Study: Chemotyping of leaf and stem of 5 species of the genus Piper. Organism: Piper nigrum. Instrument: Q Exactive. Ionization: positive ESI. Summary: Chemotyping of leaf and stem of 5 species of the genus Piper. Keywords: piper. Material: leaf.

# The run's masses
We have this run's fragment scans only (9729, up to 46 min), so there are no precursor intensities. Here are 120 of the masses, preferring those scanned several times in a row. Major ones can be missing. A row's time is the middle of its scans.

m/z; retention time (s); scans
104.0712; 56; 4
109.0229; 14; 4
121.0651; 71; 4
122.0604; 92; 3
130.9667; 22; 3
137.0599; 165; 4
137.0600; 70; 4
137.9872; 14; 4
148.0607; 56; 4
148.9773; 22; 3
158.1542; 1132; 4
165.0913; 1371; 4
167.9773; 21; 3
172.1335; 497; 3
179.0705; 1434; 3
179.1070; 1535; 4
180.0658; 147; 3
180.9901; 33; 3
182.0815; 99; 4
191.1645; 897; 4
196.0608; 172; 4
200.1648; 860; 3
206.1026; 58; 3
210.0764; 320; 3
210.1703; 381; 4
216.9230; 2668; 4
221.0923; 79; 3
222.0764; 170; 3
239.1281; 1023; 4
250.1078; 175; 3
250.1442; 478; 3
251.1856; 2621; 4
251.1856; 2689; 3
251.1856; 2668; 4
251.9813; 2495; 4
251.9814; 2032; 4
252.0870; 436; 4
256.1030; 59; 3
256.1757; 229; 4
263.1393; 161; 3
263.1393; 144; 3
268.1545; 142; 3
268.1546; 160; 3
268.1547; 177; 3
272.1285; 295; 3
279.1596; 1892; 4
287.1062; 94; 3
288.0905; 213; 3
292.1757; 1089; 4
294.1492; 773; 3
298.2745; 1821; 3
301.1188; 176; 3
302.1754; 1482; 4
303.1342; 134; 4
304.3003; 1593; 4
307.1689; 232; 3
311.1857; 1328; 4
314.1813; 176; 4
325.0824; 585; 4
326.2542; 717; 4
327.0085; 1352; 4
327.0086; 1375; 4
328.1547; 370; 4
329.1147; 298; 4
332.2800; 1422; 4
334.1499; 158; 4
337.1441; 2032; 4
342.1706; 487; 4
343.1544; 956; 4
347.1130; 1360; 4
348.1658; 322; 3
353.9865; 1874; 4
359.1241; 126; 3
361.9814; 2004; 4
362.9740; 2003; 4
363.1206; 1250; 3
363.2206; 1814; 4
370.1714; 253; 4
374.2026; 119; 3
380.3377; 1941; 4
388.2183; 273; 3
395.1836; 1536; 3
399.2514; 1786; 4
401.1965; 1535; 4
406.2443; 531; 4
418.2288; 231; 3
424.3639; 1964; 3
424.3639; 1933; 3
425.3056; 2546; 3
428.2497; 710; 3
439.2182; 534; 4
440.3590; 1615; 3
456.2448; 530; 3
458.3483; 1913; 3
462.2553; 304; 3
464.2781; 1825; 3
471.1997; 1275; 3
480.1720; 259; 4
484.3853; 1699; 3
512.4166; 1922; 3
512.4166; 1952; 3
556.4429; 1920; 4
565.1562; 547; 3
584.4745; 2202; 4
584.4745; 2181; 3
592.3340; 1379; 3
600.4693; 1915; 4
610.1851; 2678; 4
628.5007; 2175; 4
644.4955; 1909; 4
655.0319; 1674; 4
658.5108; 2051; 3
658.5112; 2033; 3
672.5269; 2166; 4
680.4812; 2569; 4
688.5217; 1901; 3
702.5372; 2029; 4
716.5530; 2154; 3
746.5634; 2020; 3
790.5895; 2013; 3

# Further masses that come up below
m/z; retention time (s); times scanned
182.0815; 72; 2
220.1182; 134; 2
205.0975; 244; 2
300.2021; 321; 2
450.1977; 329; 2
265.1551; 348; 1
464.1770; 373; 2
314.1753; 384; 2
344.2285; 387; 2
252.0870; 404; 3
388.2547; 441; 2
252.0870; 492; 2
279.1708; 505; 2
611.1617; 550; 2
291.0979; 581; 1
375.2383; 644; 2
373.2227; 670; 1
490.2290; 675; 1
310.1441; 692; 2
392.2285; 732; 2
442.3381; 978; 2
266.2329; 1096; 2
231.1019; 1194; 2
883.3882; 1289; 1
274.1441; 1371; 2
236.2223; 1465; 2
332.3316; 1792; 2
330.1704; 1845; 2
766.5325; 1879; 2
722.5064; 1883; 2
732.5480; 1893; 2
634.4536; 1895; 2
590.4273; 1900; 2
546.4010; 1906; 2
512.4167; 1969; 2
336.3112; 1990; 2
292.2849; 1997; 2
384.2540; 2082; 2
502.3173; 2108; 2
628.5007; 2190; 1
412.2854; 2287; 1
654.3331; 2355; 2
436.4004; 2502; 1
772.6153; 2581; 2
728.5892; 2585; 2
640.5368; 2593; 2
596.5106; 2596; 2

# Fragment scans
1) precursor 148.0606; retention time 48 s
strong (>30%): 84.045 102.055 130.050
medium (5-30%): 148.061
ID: C5H9NO4, seen as [M+H]+. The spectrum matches glutamic acid, NC(CCC(=O)O)C(=O)O (MSI level 2). No standard was run, so an isomer is possible. (Organic acids and derivatives > Carboxylic acids and derivatives).
Peak assignments: 84.045 C4H6NO+ (loss of CH2O2 + H2O) | 102.055 C4H8NO2+ (loss of CH2O2) | 130.050 C5H8NO3+ (loss of H2O) | 148.061 precursor

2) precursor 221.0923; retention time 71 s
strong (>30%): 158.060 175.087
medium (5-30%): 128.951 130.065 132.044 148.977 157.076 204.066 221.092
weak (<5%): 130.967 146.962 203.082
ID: [M+H]+ of C11H12N2O3; best candidate, uncertain: Oxindolylalanine, NC(CC1C(=O)Nc2ccccc21)C(=O)O. (p = 0.63). Class: Indoles and derivatives.
Peak assignments: 130.065 C9H8N+ (loss of C2H5NO3) | 132.044 C8H6NO+ (loss of C3H7NO2) | 157.076 C10H9N2+ (loss of CH2O2 + H2O) | 158.060 C10H8NO+ (loss of CH5NO2) | 175.087 C10H11N2O+ (loss of CH2O2) | 203.082 C11H11N2O2+ (loss of H2O) | 204.066 C11H10NO3+ (loss of NH3) | 221.092 precursor
Ranked candidates for C11H12N2O3 [M+H]+: Oxindolylalanine, NC(CC1C(=O)Nc2ccccc21)C(=O)O, p=0.63 | O=C(O)C1CC2c3ccccc3NOC2N1, p=0.04 | 2-(3-amino-2-oxo-3,4-dihydro-1H-quinolin-4-yl)acetic acid, NC1C(=O)Nc2ccccc2C1CC(=O)O, p=0.04 | O=C(O)C1CC2(O)c3ccccc3NC2N1, p=0.03 | other, p=0.26

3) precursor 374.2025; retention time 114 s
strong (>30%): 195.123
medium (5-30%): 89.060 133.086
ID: [M+NH4]+ of C14H28O10; a weak lead is OCCOCCOCCOCCOC1OC(CO)C(O)C(O)C1O or something close to it. (p = 0.69). Class: Organooxygen compounds.
Peak assignments: 89.060 C4H9O2+ | 133.086 C6H13O3+ | 195.123 C8H19O5+

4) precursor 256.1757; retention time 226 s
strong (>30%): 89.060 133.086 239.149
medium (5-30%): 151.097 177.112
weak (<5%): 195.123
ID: [M+NH4]+ of C10H22O6: pentaethylene glycol, OCCOCCOCCOCCOCCO. (p = 0.91). Class: Organooxygen compounds.
Peak assignments: 89.060 C4H9O2+ (*CCOCCO) | 133.086 C6H13O3+ (*CCOCCOCCO) | 151.097 C6H15O4+ (*OCCOCCOCCO) | 177.112 C8H17O4+ (*CCOCCOCCOCCO) | 195.123 C8H19O5+ (*OCCOCCOCCOCCO) | 239.149 C10H23O6+ (loss of NH3)
Ranked candidates for C10H22O6 [M+NH4]+: pentaethylene glycol, OCCOCCOCCOCCOCCO, p=0.91 | other, p=0.09

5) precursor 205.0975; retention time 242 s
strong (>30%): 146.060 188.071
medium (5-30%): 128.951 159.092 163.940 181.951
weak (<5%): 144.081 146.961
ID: C11H12N2O2, seen as [M+H]+. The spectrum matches Tryptophan, NC(Cc1c[nH]c2ccccc12)C(=O)O (MSI level 2). Could also be O=C(O)CNCc1c[nH]c2ccccc12. (Organoheterocyclic compounds > Indoles and derivatives).
Peak assignments: 144.081 C10H10N+ (loss of CH3NO2) | 146.060 C9H8NO+ (loss of C2H5NO) | 159.092 C10H11N2+ (loss of CH2O2) | 188.071 C11H10NO2+ (loss of NH3)

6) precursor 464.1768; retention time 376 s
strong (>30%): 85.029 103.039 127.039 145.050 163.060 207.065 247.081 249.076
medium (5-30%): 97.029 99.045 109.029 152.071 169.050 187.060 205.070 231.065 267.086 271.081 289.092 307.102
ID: [M+NH4]+ of C19H26O12; a weak lead is COc1cc(OC2OC(COC(=O)CC(C)(O)CC(=O)O)C(O)C(O)C2O)ccc1O or something close to it. (p = 0.51).
Peak assignments: 85.029 C4H5O2+ | 97.029 C5H5O2+ | 99.045 C5H7O2+ | 103.039 C4H7O3+ | 109.029 C6H5O2+ | 127.039 C6H7O3+ | 145.050 C6H9O4+ | 152.071 C8H10NO2+ | 163.060 C6H11O5+ | 169.050 C8H9O4+ | 187.060 C8H11O5+ | 205.070 C8H13O6+ | 207.065 C11H11O4+ | 231.065 C13H11O4+ | 247.081 C10H15O7+ | 249.076 C13H13O5+ | 267.086 C13H15O6+ | 271.081 C12H15O7+ | 289.092 C12H17O8+ | 307.102 C12H19O9+
Ranked candidates for C19H26O12 [M+NH4]+: COc1cc(OC2OC(COC(=O)CC(C)(O)CC(=O)O)C(O)C(O)C2O)ccc1O, p=0.28 | other, p=0.72

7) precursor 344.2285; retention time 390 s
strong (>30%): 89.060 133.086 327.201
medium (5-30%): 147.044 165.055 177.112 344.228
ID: [M+NH4]+ of C14H30O8: heptaethylene glycol, OCCOCCOCCOCCOCCOCCOCCO. (p = 0.95). Class: Organooxygen compounds.
Peak assignments: 89.060 C4H9O2+ (*CCOCCO) | 133.086 C6H13O3+ (*CCOCCOCCO) | 147.044 C9H7O2+ | 165.055 C9H9O3+ | 177.112 C8H17O4+ (*CCOCCOCCOCCO) | 327.201 C14H31O8+ (loss of NH3) | 344.228 precursor
Ranked candidates for C14H30O8 [M+NH4]+: heptaethylene glycol, OCCOCCOCCOCCOCCOCCOCCO, p=0.95 | other, p=0.05

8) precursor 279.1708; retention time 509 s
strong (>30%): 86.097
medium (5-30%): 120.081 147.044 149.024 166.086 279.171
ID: [M+H]+, C15H22N2O3, CC(C)CC(N)C(=O)NC(Cc1ccccc1)C(=O)O, H-Leu-Phe-OH [level 2] A positional isomer or stereoisomer could give the same spectrum. Class: Carboxylic acids and derivatives.
Peak assignments: 86.097 C5H12N+ | 120.081 C8H10N+ | 149.024 C8H5O3+ | 166.086 C9H12NO2+ | 279.171 precursor

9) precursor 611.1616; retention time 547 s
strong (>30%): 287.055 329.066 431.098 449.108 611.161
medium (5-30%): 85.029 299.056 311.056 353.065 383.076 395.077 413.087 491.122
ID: [M+H]+ of C27H30O16; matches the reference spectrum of O=c1cc(-c2ccc(O)c(O)c2)oc2c(C3OC(CO)C(O)C(O)C3OC3OC(CO)C(O)C(O)C3O)c(O)cc(O)c12. A positional isomer or stereoisomer could give the same spectrum. Class: Phenylpropanoids and polyketides / Flavonoids.
Peak assignments: 85.029 C4H5O2+ | 287.055 C15H11O6+ | 299.056 C16H11O6+ | 311.056 C17H11O6+ | 329.066 C17H13O7+ | 383.076 C20H15O8+ | 413.087 C21H17O9+ | 431.098 C21H19O10+ | 449.108 C21H21O11+ | 611.161 precursor

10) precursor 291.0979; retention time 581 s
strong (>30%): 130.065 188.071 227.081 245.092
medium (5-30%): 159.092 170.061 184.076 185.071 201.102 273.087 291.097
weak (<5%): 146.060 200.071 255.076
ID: [M+H]+ of C14H14N2O5; best candidate, uncertain: Malonyltryptophan, O=C(O)CC(=O)NC(Cc1c[nH]c2ccccc12)C(=O)O. (p = 0.67). Class: Carboxylic acids and derivatives.
Peak assignments: 130.065 C9H8N+ | 146.060 C9H8NO+ | 159.092 C10H11N2+ | 170.061 C11H8NO+ | 184.076 C12H10NO+ | 185.071 C11H9N2O+ | 188.071 C11H10NO2+ | 200.071 C12H10NO2+ (loss of C2H5NO3) | 201.102 C12H13N2O+ (loss of C2H2O4) | 227.081 C13H11N2O2+ (loss of CH2O2 + H2O) | 245.092 C13H13N2O3+ (loss of CH2O2) | 273.087 C14H13N2O4+ (loss of H2O) | 291.097 precursor
Ranked candidates for C14H14N2O5 [M+H]+: Malonyltryptophan, O=C(O)CC(=O)NC(Cc1c[nH]c2ccccc12)C(=O)O, p=0.67 | other, p=0.33

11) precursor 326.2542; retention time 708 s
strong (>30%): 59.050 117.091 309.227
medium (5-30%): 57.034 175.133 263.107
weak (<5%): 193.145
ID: [M+NH4]+ of C15H32O6; best candidate, uncertain: PPG (5), CC(O)COC(C)COC(C)COC(C)COC(C)CO. (p = 0.70). Class: Organooxygen compounds.
Peak assignments: 57.034 C3H5O+ | 59.050 C3H7O+ | 117.091 C6H13O2+ | 175.133 C9H19O3+ | 309.227 C15H33O6+ (loss of NH3)
Ranked candidates for C15H32O6 [M+NH4]+: PPG (5), CC(O)COC(C)COC(C)COC(C)COC(C)CO, p=0.70 | OCCCOCCCOCCCOCCCOCCCO, p=0.09 | CC(O)COCC(C)OC(C)COCC(C)OC(C)CO, p=0.03 | other, p=0.18

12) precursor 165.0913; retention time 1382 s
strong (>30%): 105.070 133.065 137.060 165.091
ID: C10H12O2, seen as [M+H]+. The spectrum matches Isoeugenol, CC=Cc1ccc(O)c(OC)c1 (MSI level 2). Isomers are not excluded. (Benzenoids > Phenols).
Peak assignments: 105.070 C8H9+ (loss of C2H4O2) | 133.065 C9H9O+ (loss of CH4O) | 137.060 C8H9O2+ (loss of C2H4) | 165.091 precursor

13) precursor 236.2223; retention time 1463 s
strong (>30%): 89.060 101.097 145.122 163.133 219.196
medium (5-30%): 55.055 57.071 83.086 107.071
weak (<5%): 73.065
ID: [M+NH4]+ of C12H26O3, probably 1-[2-(2-butoxyethoxy)ethoxy]butane, CCCCOCCOCCOCCCC. (p = 0.80). Class: Organooxygen compounds.
Peak assignments: 55.055 C4H7+ | 57.071 C4H9+ (*CCCC) | 73.065 C4H9O+ (*OCCCC) | 83.086 C6H11+ | 101.097 C6H13O+ (*CCOCCCC) | 107.071 C4H11O3+ | 163.133 C8H19O3+ (*OCCOCCOCCCC) | 219.196 C12H27O3+ (loss of NH3)
Ranked candidates for C12H26O3 [M+NH4]+: 1-[2-(2-butoxyethoxy)ethoxy]butane, CCCCOCCOCCOCCCC, p=0.80 | other, p=0.20

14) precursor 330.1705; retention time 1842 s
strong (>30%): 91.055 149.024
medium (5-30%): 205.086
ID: [M+NH4]+ of C19H20O4: Benzyl butyl phthalate, CCCCOC(=O)c1ccccc1C(=O)OCc1ccccc1, or an isomer much like it. (p = 0.97). Class: Benzene and substituted derivatives.
Peak assignments: 91.055 C7H7+ | 149.024 C8H5O3+ | 205.086 C12H13O3+

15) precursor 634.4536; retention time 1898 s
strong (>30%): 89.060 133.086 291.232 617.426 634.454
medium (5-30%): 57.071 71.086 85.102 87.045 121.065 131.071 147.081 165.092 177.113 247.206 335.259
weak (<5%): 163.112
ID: Putatively Nonoxynol-9 (C33H60O10, [M+NH4]+): CCCCCCCCCc1ccc(OCCOCCOCCOCCOCCOCCOCCOCCOCCO)cc1. Class: Benzenoids > Phenol ethers.
Peak assignments: 57.071 C4H9+ (*CCCC) | 71.086 C5H11+ (*CCCCC) | 85.102 C6H13+ (*CCCCCC) | 87.045 C4H7O2+ | 89.060 C4H9O2+ (*CCOCCO) | 121.065 C8H9O+ | 131.071 C6H11O3+ | 133.086 C6H13O3+ (*CCOCCOCCO) | 147.081 C10H11O+ | 163.112 C11H15O+ | 165.092 C10H13O2+ | 177.113 C8H17O4+ (*CCOCCOCCOCCO) | 247.206 C17H27O+ (*CCOc1ccc(CCCCCCCCC)cc1) | 291.232 C19H31O2+ (*CCOCCOc1ccc(CCCCCCCCC)cc1) | 335.259 C21H35O3+ (*CCOCCOCCOc1ccc(CCCCCCCCC)cc1) | 617.426 C33H61O10+ (loss of NH3) | 634.454 precursor

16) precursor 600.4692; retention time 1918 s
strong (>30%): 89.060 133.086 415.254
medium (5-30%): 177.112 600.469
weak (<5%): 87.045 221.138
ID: [M+NH4]+ of C30H62O10; probably Polidocanol, CCCCCCCCCCCCOCCOCCOCCOCCOCCOCCOCCOCCOCCO or a near isomer. (p = 0.72). Class: Organooxygen compounds.
Peak assignments: 87.045 C4H7O2+ | 89.060 C4H9O2+ | 133.086 C6H13O3+ | 177.112 C8H17O4+ | 221.138 C10H21O5+ | 415.254 C18H39O10+ | 600.469 precursor

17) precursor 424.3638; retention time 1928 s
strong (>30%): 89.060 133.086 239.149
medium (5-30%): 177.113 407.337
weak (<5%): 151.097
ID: [M+NH4]+ of C22H46O6; probably Laureth-5, CCCCCCCCCCCCOCCOCCOCCOCCOCCO or a near isomer. (p = 0.77). Class: Organooxygen compounds.
Peak assignments: 151.097 C6H15O4+ | 239.149 C10H23O6+ | 407.337 C22H47O6+ (loss of NH3)
Ranked candidates for C22H46O6 [M+NH4]+: Laureth-5, CCCCCCCCCCCCOCCOCCOCCOCCOCCO, p=0.49 | CCCCCCCCCCC(C)OCCOCCOCCOCCOCCO, p=0.17 | CCCCCCCCCC(CC)OCCOCCOCCOCCOCCO, p=0.09 | CCCCCCCC(CCCC)OCCOCCOCCOCCOCCO, p=0.04 | other, p=0.21

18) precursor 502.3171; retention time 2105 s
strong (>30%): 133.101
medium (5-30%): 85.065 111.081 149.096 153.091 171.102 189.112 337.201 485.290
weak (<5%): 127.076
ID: C29H40O6, [M+NH4]+: CCCc1ccc(C2OC(C(O)CO)C3OC(c4ccc(CCC)cc4)OC(CCC)C3O2)cc1 or an isomer (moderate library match). Class: Benzene and substituted derivatives.
Peak assignments: 85.065 C5H9O+ | 133.101 C10H13+ | 149.096 C10H13O+ | 153.091 C9H13O2+ | 171.102 C9H15O3+ | 189.112 C9H17O4+ | 485.290 C29H41O6+ (loss of NH3)

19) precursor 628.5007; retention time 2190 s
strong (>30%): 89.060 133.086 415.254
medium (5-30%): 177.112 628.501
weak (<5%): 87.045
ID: [M+NH4]+ of C32H66O10; a weak lead is CCCCCCCCCCCCCCOCCOCCOCCOCCOCCOCCOCCOCCOCCO or something close to it. (p = 0.66). Class: Organooxygen compounds.
Peak assignments: 87.045 C4H7O2+ | 89.060 C4H9O2+ | 133.086 C6H13O3+ | 177.112 C8H17O4+ | 415.254 C18H39O10+ | 628.501 precursor

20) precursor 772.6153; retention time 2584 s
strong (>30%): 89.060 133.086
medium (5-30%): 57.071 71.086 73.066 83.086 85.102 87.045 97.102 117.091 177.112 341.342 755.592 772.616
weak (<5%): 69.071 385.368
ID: [M+NH4]+ of C40H82O12; a weak lead is CCCCCCCCCCCCCCCCCCOCCOCCOCCOCCOCCOCCOCCOCCOCCOCCOCCO or something close to it. (p = 0.58). Class: Organooxygen compounds.
Peak assignments: 57.071 C4H9+ | 69.071 C5H9+ | 71.086 C5H11+ | 73.066 C4H9O+ | 83.086 C6H11+ | 85.102 C6H13+ | 87.045 C4H7O2+ | 89.060 C4H9O2+ | 97.102 C7H13+ | 117.091 C6H13O2+ | 133.086 C6H13O3+ | 177.112 C8H17O4+ | 341.342 C22H45O2+ | 385.368 C24H49O3+ | 772.616 precursor

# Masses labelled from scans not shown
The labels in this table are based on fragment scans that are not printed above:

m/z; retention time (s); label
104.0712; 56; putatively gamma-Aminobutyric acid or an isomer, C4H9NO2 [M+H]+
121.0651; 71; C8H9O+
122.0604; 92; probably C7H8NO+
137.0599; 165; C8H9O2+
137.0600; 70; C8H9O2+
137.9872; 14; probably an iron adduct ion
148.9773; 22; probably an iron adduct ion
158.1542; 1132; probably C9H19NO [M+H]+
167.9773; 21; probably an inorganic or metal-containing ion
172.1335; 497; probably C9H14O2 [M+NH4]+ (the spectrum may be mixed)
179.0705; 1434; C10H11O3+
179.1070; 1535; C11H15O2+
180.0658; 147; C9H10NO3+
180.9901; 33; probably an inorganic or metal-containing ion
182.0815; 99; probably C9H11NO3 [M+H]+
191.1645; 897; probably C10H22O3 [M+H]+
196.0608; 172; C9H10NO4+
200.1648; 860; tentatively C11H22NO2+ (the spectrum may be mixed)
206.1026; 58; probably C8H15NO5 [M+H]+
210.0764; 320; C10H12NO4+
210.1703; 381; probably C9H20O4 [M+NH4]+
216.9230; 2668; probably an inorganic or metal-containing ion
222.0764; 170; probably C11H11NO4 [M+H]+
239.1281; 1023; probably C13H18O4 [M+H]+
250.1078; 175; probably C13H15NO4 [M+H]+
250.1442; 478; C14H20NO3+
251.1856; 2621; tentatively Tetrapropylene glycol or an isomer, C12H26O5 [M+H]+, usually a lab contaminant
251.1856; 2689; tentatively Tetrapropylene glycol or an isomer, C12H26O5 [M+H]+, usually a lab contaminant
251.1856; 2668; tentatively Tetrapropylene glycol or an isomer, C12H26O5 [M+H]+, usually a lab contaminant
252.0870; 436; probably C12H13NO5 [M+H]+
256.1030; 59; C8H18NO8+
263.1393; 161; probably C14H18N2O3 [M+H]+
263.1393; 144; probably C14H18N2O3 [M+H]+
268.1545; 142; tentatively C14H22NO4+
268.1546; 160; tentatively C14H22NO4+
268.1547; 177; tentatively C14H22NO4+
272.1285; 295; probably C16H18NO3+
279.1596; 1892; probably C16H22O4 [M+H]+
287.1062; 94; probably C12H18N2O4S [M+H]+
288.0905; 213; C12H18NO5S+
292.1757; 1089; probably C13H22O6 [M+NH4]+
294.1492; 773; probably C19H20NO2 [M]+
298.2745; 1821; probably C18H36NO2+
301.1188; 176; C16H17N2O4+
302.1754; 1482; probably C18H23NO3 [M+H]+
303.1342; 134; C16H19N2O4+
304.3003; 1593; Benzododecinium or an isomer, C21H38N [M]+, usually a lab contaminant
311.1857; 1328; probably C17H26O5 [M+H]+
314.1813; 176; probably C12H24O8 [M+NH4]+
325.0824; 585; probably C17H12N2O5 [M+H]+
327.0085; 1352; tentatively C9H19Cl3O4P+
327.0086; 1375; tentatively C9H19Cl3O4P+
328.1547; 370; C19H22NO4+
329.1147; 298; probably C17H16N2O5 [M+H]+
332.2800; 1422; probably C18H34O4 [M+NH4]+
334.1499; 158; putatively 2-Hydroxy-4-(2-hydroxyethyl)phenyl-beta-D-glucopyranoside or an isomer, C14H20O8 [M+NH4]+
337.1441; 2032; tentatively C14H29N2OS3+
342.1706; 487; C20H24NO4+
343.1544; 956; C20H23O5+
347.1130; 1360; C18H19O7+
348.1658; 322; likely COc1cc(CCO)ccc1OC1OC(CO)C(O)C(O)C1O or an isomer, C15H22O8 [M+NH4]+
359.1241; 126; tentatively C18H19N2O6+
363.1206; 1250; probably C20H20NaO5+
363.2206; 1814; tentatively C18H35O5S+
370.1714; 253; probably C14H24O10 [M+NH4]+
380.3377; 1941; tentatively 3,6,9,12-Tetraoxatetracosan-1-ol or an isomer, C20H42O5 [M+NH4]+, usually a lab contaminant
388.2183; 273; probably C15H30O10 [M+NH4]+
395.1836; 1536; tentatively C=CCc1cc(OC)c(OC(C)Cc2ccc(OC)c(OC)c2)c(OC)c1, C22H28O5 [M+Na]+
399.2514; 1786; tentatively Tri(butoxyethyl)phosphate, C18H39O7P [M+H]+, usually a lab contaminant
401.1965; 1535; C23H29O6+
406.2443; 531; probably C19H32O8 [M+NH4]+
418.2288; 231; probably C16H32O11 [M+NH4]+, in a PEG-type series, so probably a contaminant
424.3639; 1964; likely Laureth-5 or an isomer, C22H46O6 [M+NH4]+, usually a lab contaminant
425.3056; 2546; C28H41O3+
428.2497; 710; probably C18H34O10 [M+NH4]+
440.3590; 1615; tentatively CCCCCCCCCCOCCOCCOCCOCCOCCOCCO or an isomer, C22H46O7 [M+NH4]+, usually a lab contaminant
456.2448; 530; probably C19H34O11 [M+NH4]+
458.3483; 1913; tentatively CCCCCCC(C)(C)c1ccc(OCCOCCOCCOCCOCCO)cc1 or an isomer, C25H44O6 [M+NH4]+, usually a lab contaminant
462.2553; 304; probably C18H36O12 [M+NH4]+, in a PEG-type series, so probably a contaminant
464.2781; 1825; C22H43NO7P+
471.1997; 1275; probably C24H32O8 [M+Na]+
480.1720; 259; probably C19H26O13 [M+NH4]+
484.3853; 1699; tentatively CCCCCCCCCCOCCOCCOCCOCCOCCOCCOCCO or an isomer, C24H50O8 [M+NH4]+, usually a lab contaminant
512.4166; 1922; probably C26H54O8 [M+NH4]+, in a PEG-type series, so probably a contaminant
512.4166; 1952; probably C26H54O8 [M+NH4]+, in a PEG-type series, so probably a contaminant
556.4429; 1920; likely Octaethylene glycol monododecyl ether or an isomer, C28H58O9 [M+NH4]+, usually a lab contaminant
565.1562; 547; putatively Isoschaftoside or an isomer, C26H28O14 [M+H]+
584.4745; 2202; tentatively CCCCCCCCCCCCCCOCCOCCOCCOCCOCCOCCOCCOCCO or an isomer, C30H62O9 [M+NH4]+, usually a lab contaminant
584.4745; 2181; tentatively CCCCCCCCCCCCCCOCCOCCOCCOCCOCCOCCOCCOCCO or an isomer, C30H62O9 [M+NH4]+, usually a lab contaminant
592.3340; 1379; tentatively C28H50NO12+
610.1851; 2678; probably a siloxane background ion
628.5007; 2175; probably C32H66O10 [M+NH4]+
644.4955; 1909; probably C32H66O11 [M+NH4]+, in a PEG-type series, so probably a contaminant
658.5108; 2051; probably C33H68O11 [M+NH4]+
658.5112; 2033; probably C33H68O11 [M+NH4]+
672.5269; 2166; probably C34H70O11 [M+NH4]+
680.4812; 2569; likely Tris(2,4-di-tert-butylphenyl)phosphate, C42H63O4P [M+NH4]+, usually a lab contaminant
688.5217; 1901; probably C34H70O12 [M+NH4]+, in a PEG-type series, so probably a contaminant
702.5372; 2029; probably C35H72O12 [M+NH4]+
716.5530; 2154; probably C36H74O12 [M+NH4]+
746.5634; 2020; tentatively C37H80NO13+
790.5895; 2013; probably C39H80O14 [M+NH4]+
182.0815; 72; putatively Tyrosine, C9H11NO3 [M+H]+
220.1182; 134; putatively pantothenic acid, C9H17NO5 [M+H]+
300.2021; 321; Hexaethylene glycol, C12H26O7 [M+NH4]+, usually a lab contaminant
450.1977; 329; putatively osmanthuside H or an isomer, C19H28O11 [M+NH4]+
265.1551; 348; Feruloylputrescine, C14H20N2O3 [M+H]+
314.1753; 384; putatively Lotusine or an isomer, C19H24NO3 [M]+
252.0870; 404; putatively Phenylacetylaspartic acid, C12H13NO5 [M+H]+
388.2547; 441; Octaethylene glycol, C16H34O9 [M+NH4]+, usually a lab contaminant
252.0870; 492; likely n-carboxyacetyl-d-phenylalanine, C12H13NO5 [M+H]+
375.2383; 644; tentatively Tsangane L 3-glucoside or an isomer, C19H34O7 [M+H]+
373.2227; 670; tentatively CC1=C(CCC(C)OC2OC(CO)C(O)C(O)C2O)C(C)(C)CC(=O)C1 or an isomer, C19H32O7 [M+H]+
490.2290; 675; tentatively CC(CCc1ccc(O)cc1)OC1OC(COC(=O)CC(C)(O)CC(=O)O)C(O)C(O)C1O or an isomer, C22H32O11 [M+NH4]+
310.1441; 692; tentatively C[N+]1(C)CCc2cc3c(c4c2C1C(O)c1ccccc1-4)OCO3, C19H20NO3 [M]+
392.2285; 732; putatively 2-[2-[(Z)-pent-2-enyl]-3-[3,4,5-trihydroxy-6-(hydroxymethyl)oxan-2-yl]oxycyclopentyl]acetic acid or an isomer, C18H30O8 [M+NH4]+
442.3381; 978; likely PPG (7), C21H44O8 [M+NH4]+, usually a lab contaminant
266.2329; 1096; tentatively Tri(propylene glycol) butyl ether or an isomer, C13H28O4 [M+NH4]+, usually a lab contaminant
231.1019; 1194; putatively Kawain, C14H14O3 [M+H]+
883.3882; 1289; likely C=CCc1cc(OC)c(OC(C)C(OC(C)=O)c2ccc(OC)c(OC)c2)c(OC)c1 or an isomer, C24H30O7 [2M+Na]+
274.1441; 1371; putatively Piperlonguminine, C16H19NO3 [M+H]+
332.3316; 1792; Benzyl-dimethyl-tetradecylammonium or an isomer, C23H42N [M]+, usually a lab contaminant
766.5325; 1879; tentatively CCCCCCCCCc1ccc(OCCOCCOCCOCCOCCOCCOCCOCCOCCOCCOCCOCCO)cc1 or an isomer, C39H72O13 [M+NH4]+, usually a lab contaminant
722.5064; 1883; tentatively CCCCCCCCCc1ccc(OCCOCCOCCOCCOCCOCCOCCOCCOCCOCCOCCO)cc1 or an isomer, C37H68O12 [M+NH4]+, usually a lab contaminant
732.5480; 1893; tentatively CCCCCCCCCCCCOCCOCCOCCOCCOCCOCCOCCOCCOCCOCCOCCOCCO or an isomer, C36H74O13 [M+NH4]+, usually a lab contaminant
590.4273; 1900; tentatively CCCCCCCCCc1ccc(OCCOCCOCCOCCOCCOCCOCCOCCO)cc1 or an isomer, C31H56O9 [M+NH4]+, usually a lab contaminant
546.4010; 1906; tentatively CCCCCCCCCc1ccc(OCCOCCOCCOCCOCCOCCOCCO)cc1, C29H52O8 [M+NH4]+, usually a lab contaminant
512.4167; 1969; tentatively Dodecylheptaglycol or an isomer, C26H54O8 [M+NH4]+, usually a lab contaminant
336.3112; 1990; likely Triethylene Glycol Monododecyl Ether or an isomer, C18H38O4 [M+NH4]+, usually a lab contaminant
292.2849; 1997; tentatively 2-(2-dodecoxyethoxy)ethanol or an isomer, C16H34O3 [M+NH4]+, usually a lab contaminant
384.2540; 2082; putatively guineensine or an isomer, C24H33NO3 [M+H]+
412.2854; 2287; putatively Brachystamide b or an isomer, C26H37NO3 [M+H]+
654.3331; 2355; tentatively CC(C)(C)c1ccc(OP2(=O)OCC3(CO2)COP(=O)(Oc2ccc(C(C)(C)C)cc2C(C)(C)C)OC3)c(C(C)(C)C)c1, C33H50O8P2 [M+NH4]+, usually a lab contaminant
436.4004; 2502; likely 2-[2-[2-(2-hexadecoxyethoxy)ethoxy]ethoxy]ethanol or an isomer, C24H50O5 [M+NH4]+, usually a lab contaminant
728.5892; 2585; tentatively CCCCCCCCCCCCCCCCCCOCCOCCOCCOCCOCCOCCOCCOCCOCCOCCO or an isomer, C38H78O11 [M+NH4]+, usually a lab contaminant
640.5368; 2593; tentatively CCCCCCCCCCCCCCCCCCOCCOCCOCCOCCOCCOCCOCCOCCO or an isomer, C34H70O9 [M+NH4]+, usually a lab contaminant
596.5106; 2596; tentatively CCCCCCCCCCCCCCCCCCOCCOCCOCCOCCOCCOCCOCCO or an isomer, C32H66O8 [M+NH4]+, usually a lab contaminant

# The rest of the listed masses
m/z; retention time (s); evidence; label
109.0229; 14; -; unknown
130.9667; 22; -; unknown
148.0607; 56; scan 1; putatively glutamic acid, C5H9NO4 [M+H]+
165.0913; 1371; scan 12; putatively Isoeugenol, C10H12O2 [M+H]+
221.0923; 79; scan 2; tentatively Oxindolylalanine, C11H12N2O3 [M+H]+
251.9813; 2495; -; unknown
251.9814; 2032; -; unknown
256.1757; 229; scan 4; pentaethylene glycol, C10H22O6 [M+NH4]+, usually a lab contaminant
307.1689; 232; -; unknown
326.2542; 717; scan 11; tentatively PPG (5), C15H32O6 [M+NH4]+, usually a lab contaminant
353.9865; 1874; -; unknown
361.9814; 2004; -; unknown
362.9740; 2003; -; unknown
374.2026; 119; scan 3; tentatively OCCOCCOCCOCCOC1OC(CO)C(O)C(O)C1O or an isomer, C14H28O10 [M+NH4]+, usually a lab contaminant
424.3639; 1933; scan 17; likely Laureth-5 or an isomer, C22H46O6 [M+NH4]+, usually a lab contaminant
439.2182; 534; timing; probably [M+H]+ of the molecule that gives 456.2448 (C19H34O11)
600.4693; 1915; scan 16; likely Polidocanol or an isomer, C30H62O10 [M+NH4]+, usually a lab contaminant
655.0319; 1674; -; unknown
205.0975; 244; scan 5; putatively Tryptophan or an isomer, C11H12N2O2 [M+H]+
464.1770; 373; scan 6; tentatively COc1cc(OC2OC(COC(=O)CC(C)(O)CC(=O)O)C(O)C(O)C2O)ccc1O or an isomer, C19H26O12 [M+NH4]+
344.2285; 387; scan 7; heptaethylene glycol, C14H30O8 [M+NH4]+, usually a lab contaminant
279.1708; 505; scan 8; putatively H-Leu-Phe-OH or an isomer, C15H22N2O3 [M+H]+
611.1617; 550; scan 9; putatively O=c1cc(-c2ccc(O)c(O)c2)oc2c(C3OC(CO)C(O)C(O)C3OC3OC(CO)C(O)C(O)C3O)c(O)cc(O)c12 or an isomer, C27H30O16 [M+H]+
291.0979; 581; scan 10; tentatively Malonyltryptophan, C14H14N2O5 [M+H]+
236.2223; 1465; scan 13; likely 1-[2-(2-butoxyethoxy)ethoxy]butane, C12H26O3 [M+NH4]+, usually a lab contaminant
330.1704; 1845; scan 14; Benzyl butyl phthalate or an isomer, C19H20O4 [M+NH4]+, usually a lab contaminant
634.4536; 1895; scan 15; putatively Nonoxynol-9, C33H60O10 [M+NH4]+, usually a lab contaminant
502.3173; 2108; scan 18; tentatively CCCc1ccc(C2OC(C(O)CO)C3OC(c4ccc(CCC)cc4)OC(CCC)C3O2)cc1 or an isomer, C29H40O6 [M+NH4]+
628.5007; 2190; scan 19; tentatively CCCCCCCCCCCCCCOCCOCCOCCOCCOCCOCCOCCOCCOCCO or an isomer, C32H66O10 [M+NH4]+, usually a lab contaminant
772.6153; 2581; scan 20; tentatively CCCCCCCCCCCCCCCCCCOCCOCCOCCOCCOCCOCCOCCOCCOCCOCCOCCO or an isomer, C40H82O12 [M+NH4]+, usually a lab contaminant

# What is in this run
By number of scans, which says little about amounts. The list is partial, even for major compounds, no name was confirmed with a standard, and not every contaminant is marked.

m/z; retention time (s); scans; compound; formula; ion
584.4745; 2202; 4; tentatively CCCCCCCCCCCCCCOCCOCCOCCOCCOCCOCCOCCOCCO or an isomer, usually a lab contaminant; C30H62O9; [M+NH4]+
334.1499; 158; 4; putatively 2-Hydroxy-4-(2-hydroxyethyl)phenyl-beta-D-glucopyranoside or an isomer; C14H20O8; [M+NH4]+
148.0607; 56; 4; putatively glutamic acid; C5H9NO4; [M+H]+
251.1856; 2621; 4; tentatively Tetrapropylene glycol or an isomer, usually a lab contaminant; C12H26O5; [M+H]+
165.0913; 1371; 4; putatively Isoeugenol; C10H12O2; [M+H]+
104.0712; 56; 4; putatively gamma-Aminobutyric acid or an isomer; C4H9NO2; [M+H]+
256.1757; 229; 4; pentaethylene glycol, usually a lab contaminant; C10H22O6; [M+NH4]+
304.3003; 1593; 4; Benzododecinium or an isomer, usually a lab contaminant; C21H38N; [M]+
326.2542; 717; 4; tentatively PPG (5), usually a lab contaminant; C15H32O6; [M+NH4]+
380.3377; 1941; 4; tentatively 3,6,9,12-Tetraoxatetracosan-1-ol or an isomer, usually a lab contaminant; C20H42O5; [M+NH4]+
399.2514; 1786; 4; tentatively Tri(butoxyethyl)phosphate, usually a lab contaminant; C18H39O7P; [M+H]+
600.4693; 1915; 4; likely Polidocanol or an isomer, usually a lab contaminant; C30H62O10; [M+NH4]+
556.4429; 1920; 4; likely Octaethylene glycol monododecyl ether or an isomer, usually a lab contaminant; C28H58O9; [M+NH4]+
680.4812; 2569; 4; likely Tris(2,4-di-tert-butylphenyl)phosphate, usually a lab contaminant; C42H63O4P; [M+NH4]+
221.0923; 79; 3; tentatively Oxindolylalanine; C11H12N2O3; [M+H]+
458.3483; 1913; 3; tentatively CCCCCCC(C)(C)c1ccc(OCCOCCOCCOCCOCCO)cc1 or an isomer, usually a lab contaminant; C25H44O6; [M+NH4]+
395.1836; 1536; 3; tentatively C=CCc1cc(OC)c(OC(C)Cc2ccc(OC)c(OC)c2)c(OC)c1; C22H28O5; [M+Na]+
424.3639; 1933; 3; likely Laureth-5 or an isomer, usually a lab contaminant; C22H46O6; [M+NH4]+
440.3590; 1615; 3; tentatively CCCCCCCCCCOCCOCCOCCOCCOCCOCCO or an isomer, usually a lab contaminant; C22H46O7; [M+NH4]+
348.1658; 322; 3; likely COc1cc(CCO)ccc1OC1OC(CO)C(O)C(O)C1O or an isomer; C15H22O8; [M+NH4]+
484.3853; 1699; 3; tentatively CCCCCCCCCCOCCOCCOCCOCCOCCOCCOCCO or an isomer, usually a lab contaminant; C24H50O8; [M+NH4]+
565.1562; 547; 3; putatively Isoschaftoside or an isomer; C26H28O14; [M+H]+
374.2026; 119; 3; tentatively OCCOCCOCCOCCOC1OC(CO)C(O)C(O)C1O or an isomer, usually a lab contaminant; C14H28O10; [M+NH4]+
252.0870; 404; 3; putatively Phenylacetylaspartic acid; C12H13NO5; [M+H]+
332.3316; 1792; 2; Benzyl-dimethyl-tetradecylammonium or an isomer, usually a lab contaminant; C23H42N; [M]+
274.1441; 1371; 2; putatively Piperlonguminine; C16H19NO3; [M+H]+
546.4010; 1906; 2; tentatively CCCCCCCCCc1ccc(OCCOCCOCCOCCOCCOCCOCCO)cc1, usually a lab contaminant; C29H52O8; [M+NH4]+
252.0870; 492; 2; likely n-carboxyacetyl-d-phenylalanine; C12H13NO5; [M+H]+
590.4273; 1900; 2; tentatively CCCCCCCCCc1ccc(OCCOCCOCCOCCOCCOCCOCCOCCO)cc1 or an isomer, usually a lab contaminant; C31H56O9; [M+NH4]+
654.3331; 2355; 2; tentatively CC(C)(C)c1ccc(OP2(=O)OCC3(CO2)COP(=O)(Oc2ccc(C(C)(C)C)cc2C(C)(C)C)OC3)c(C(C)(C)C)c1, usually a lab contaminant; C33H50O8P2; [M+NH4]+
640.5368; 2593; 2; tentatively CCCCCCCCCCCCCCCCCCOCCOCCOCCOCCOCCOCCOCCOCCO or an isomer, usually a lab contaminant; C34H70O9; [M+NH4]+
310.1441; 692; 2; tentatively C[N+]1(C)CCc2cc3c(c4c2C1C(O)c1ccccc1-4)OCO3; C19H20NO3; [M]+
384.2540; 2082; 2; putatively guineensine or an isomer; C24H33NO3; [M+H]+
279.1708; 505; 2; putatively H-Leu-Phe-OH or an isomer; C15H22N2O3; [M+H]+
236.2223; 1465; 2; likely 1-[2-(2-butoxyethoxy)ethoxy]butane, usually a lab contaminant; C12H26O3; [M+NH4]+
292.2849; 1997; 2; tentatively 2-(2-dodecoxyethoxy)ethanol or an isomer, usually a lab contaminant; C16H34O3; [M+NH4]+
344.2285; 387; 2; heptaethylene glycol, usually a lab contaminant; C14H30O8; [M+NH4]+
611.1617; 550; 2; putatively O=c1cc(-c2ccc(O)c(O)c2)oc2c(C3OC(CO)C(O)C(O)C3OC3OC(CO)C(O)C(O)C3O)c(O)cc(O)c12 or an isomer; C27H30O16; [M+H]+
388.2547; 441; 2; Octaethylene glycol, usually a lab contaminant; C16H34O9; [M+NH4]+
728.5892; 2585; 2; tentatively CCCCCCCCCCCCCCCCCCOCCOCCOCCOCCOCCOCCOCCOCCOCCOCCO or an isomer, usually a lab contaminant; C38H78O11; [M+NH4]+
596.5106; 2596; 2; tentatively CCCCCCCCCCCCCCCCCCOCCOCCOCCOCCOCCOCCOCCO or an isomer, usually a lab contaminant; C32H66O8; [M+NH4]+
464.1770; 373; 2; tentatively COc1cc(OC2OC(COC(=O)CC(C)(O)CC(=O)O)C(O)C(O)C2O)ccc1O or an isomer; C19H26O12; [M+NH4]+
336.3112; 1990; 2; likely Triethylene Glycol Monododecyl Ether or an isomer, usually a lab contaminant; C18H38O4; [M+NH4]+
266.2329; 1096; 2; tentatively Tri(propylene glycol) butyl ether or an isomer, usually a lab contaminant; C13H28O4; [M+NH4]+
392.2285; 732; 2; putatively 2-[2-[(Z)-pent-2-enyl]-3-[3,4,5-trihydroxy-6-(hydroxymethyl)oxan-2-yl]oxycyclopentyl]acetic acid or an isomer; C18H30O8; [M+NH4]+
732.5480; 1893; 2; tentatively CCCCCCCCCCCCOCCOCCOCCOCCOCCOCCOCCOCCOCCOCCOCCOCCO or an isomer, usually a lab contaminant; C36H74O13; [M+NH4]+
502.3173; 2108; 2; tentatively CCCc1ccc(C2OC(C(O)CO)C3OC(c4ccc(CCC)cc4)OC(CCC)C3O2)cc1 or an isomer; C29H40O6; [M+NH4]+
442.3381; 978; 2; likely PPG (7), usually a lab contaminant; C21H44O8; [M+NH4]+
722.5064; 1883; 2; tentatively CCCCCCCCCc1ccc(OCCOCCOCCOCCOCCOCCOCCOCCOCCOCCOCCO)cc1 or an isomer, usually a lab contaminant; C37H68O12; [M+NH4]+
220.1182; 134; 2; putatively pantothenic acid; C9H17NO5; [M+H]+
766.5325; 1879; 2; tentatively CCCCCCCCCc1ccc(OCCOCCOCCOCCOCCOCCOCCOCCOCCOCCOCCOCCO)cc1 or an isomer, usually a lab contaminant; C39H72O13; [M+NH4]+
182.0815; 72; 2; putatively Tyrosine; C9H11NO3; [M+H]+
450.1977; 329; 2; putatively osmanthuside H or an isomer; C19H28O11; [M+NH4]+
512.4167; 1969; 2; tentatively Dodecylheptaglycol or an isomer, usually a lab contaminant; C26H54O8; [M+NH4]+
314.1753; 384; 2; putatively Lotusine or an isomer; C19H24NO3; [M]+
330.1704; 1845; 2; Benzyl butyl phthalate or an isomer, usually a lab contaminant; C19H20O4; [M+NH4]+
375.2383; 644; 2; tentatively Tsangane L 3-glucoside or an isomer; C19H34O7; [M+H]+
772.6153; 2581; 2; tentatively CCCCCCCCCCCCCCCCCCOCCOCCOCCOCCOCCOCCOCCOCCOCCOCCOCCO or an isomer, usually a lab contaminant; C40H82O12; [M+NH4]+
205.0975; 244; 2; putatively Tryptophan or an isomer; C11H12N2O2; [M+H]+
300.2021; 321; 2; Hexaethylene glycol, usually a lab contaminant; C12H26O7; [M+NH4]+
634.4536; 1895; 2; putatively Nonoxynol-9, usually a lab contaminant; C33H60O10; [M+NH4]+
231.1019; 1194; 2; putatively Kawain; C14H14O3; [M+H]+
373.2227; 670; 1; tentatively CC1=C(CCC(C)OC2OC(CO)C(O)C(O)C2O)C(C)(C)CC(=O)C1 or an isomer; C19H32O7; [M+H]+
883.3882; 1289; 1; likely C=CCc1cc(OC)c(OC(C)C(OC(C)=O)c2ccc(OC)c(OC)c2)c(OC)c1 or an isomer; C24H30O7; [2M+Na]+
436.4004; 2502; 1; likely 2-[2-[2-(2-hexadecoxyethoxy)ethoxy]ethoxy]ethanol or an isomer, usually a lab contaminant; C24H50O5; [M+NH4]+
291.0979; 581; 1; tentatively Malonyltryptophan; C14H14N2O5; [M+H]+
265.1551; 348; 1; Feruloylputrescine; C14H20N2O3; [M+H]+
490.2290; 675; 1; tentatively CC(CCc1ccc(O)cc1)OC1OC(COC(=O)CC(C)(O)CC(=O)O)C(O)C(O)C1O or an isomer; C22H32O11; [M+NH4]+
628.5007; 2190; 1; tentatively CCCCCCCCCCCCCCOCCOCCOCCOCCOCCOCCOCCOCCOCCO or an isomer, usually a lab contaminant; C32H66O10; [M+NH4]+
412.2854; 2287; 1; putatively Brachystamide b or an isomer; C26H37NO3; [M+H]+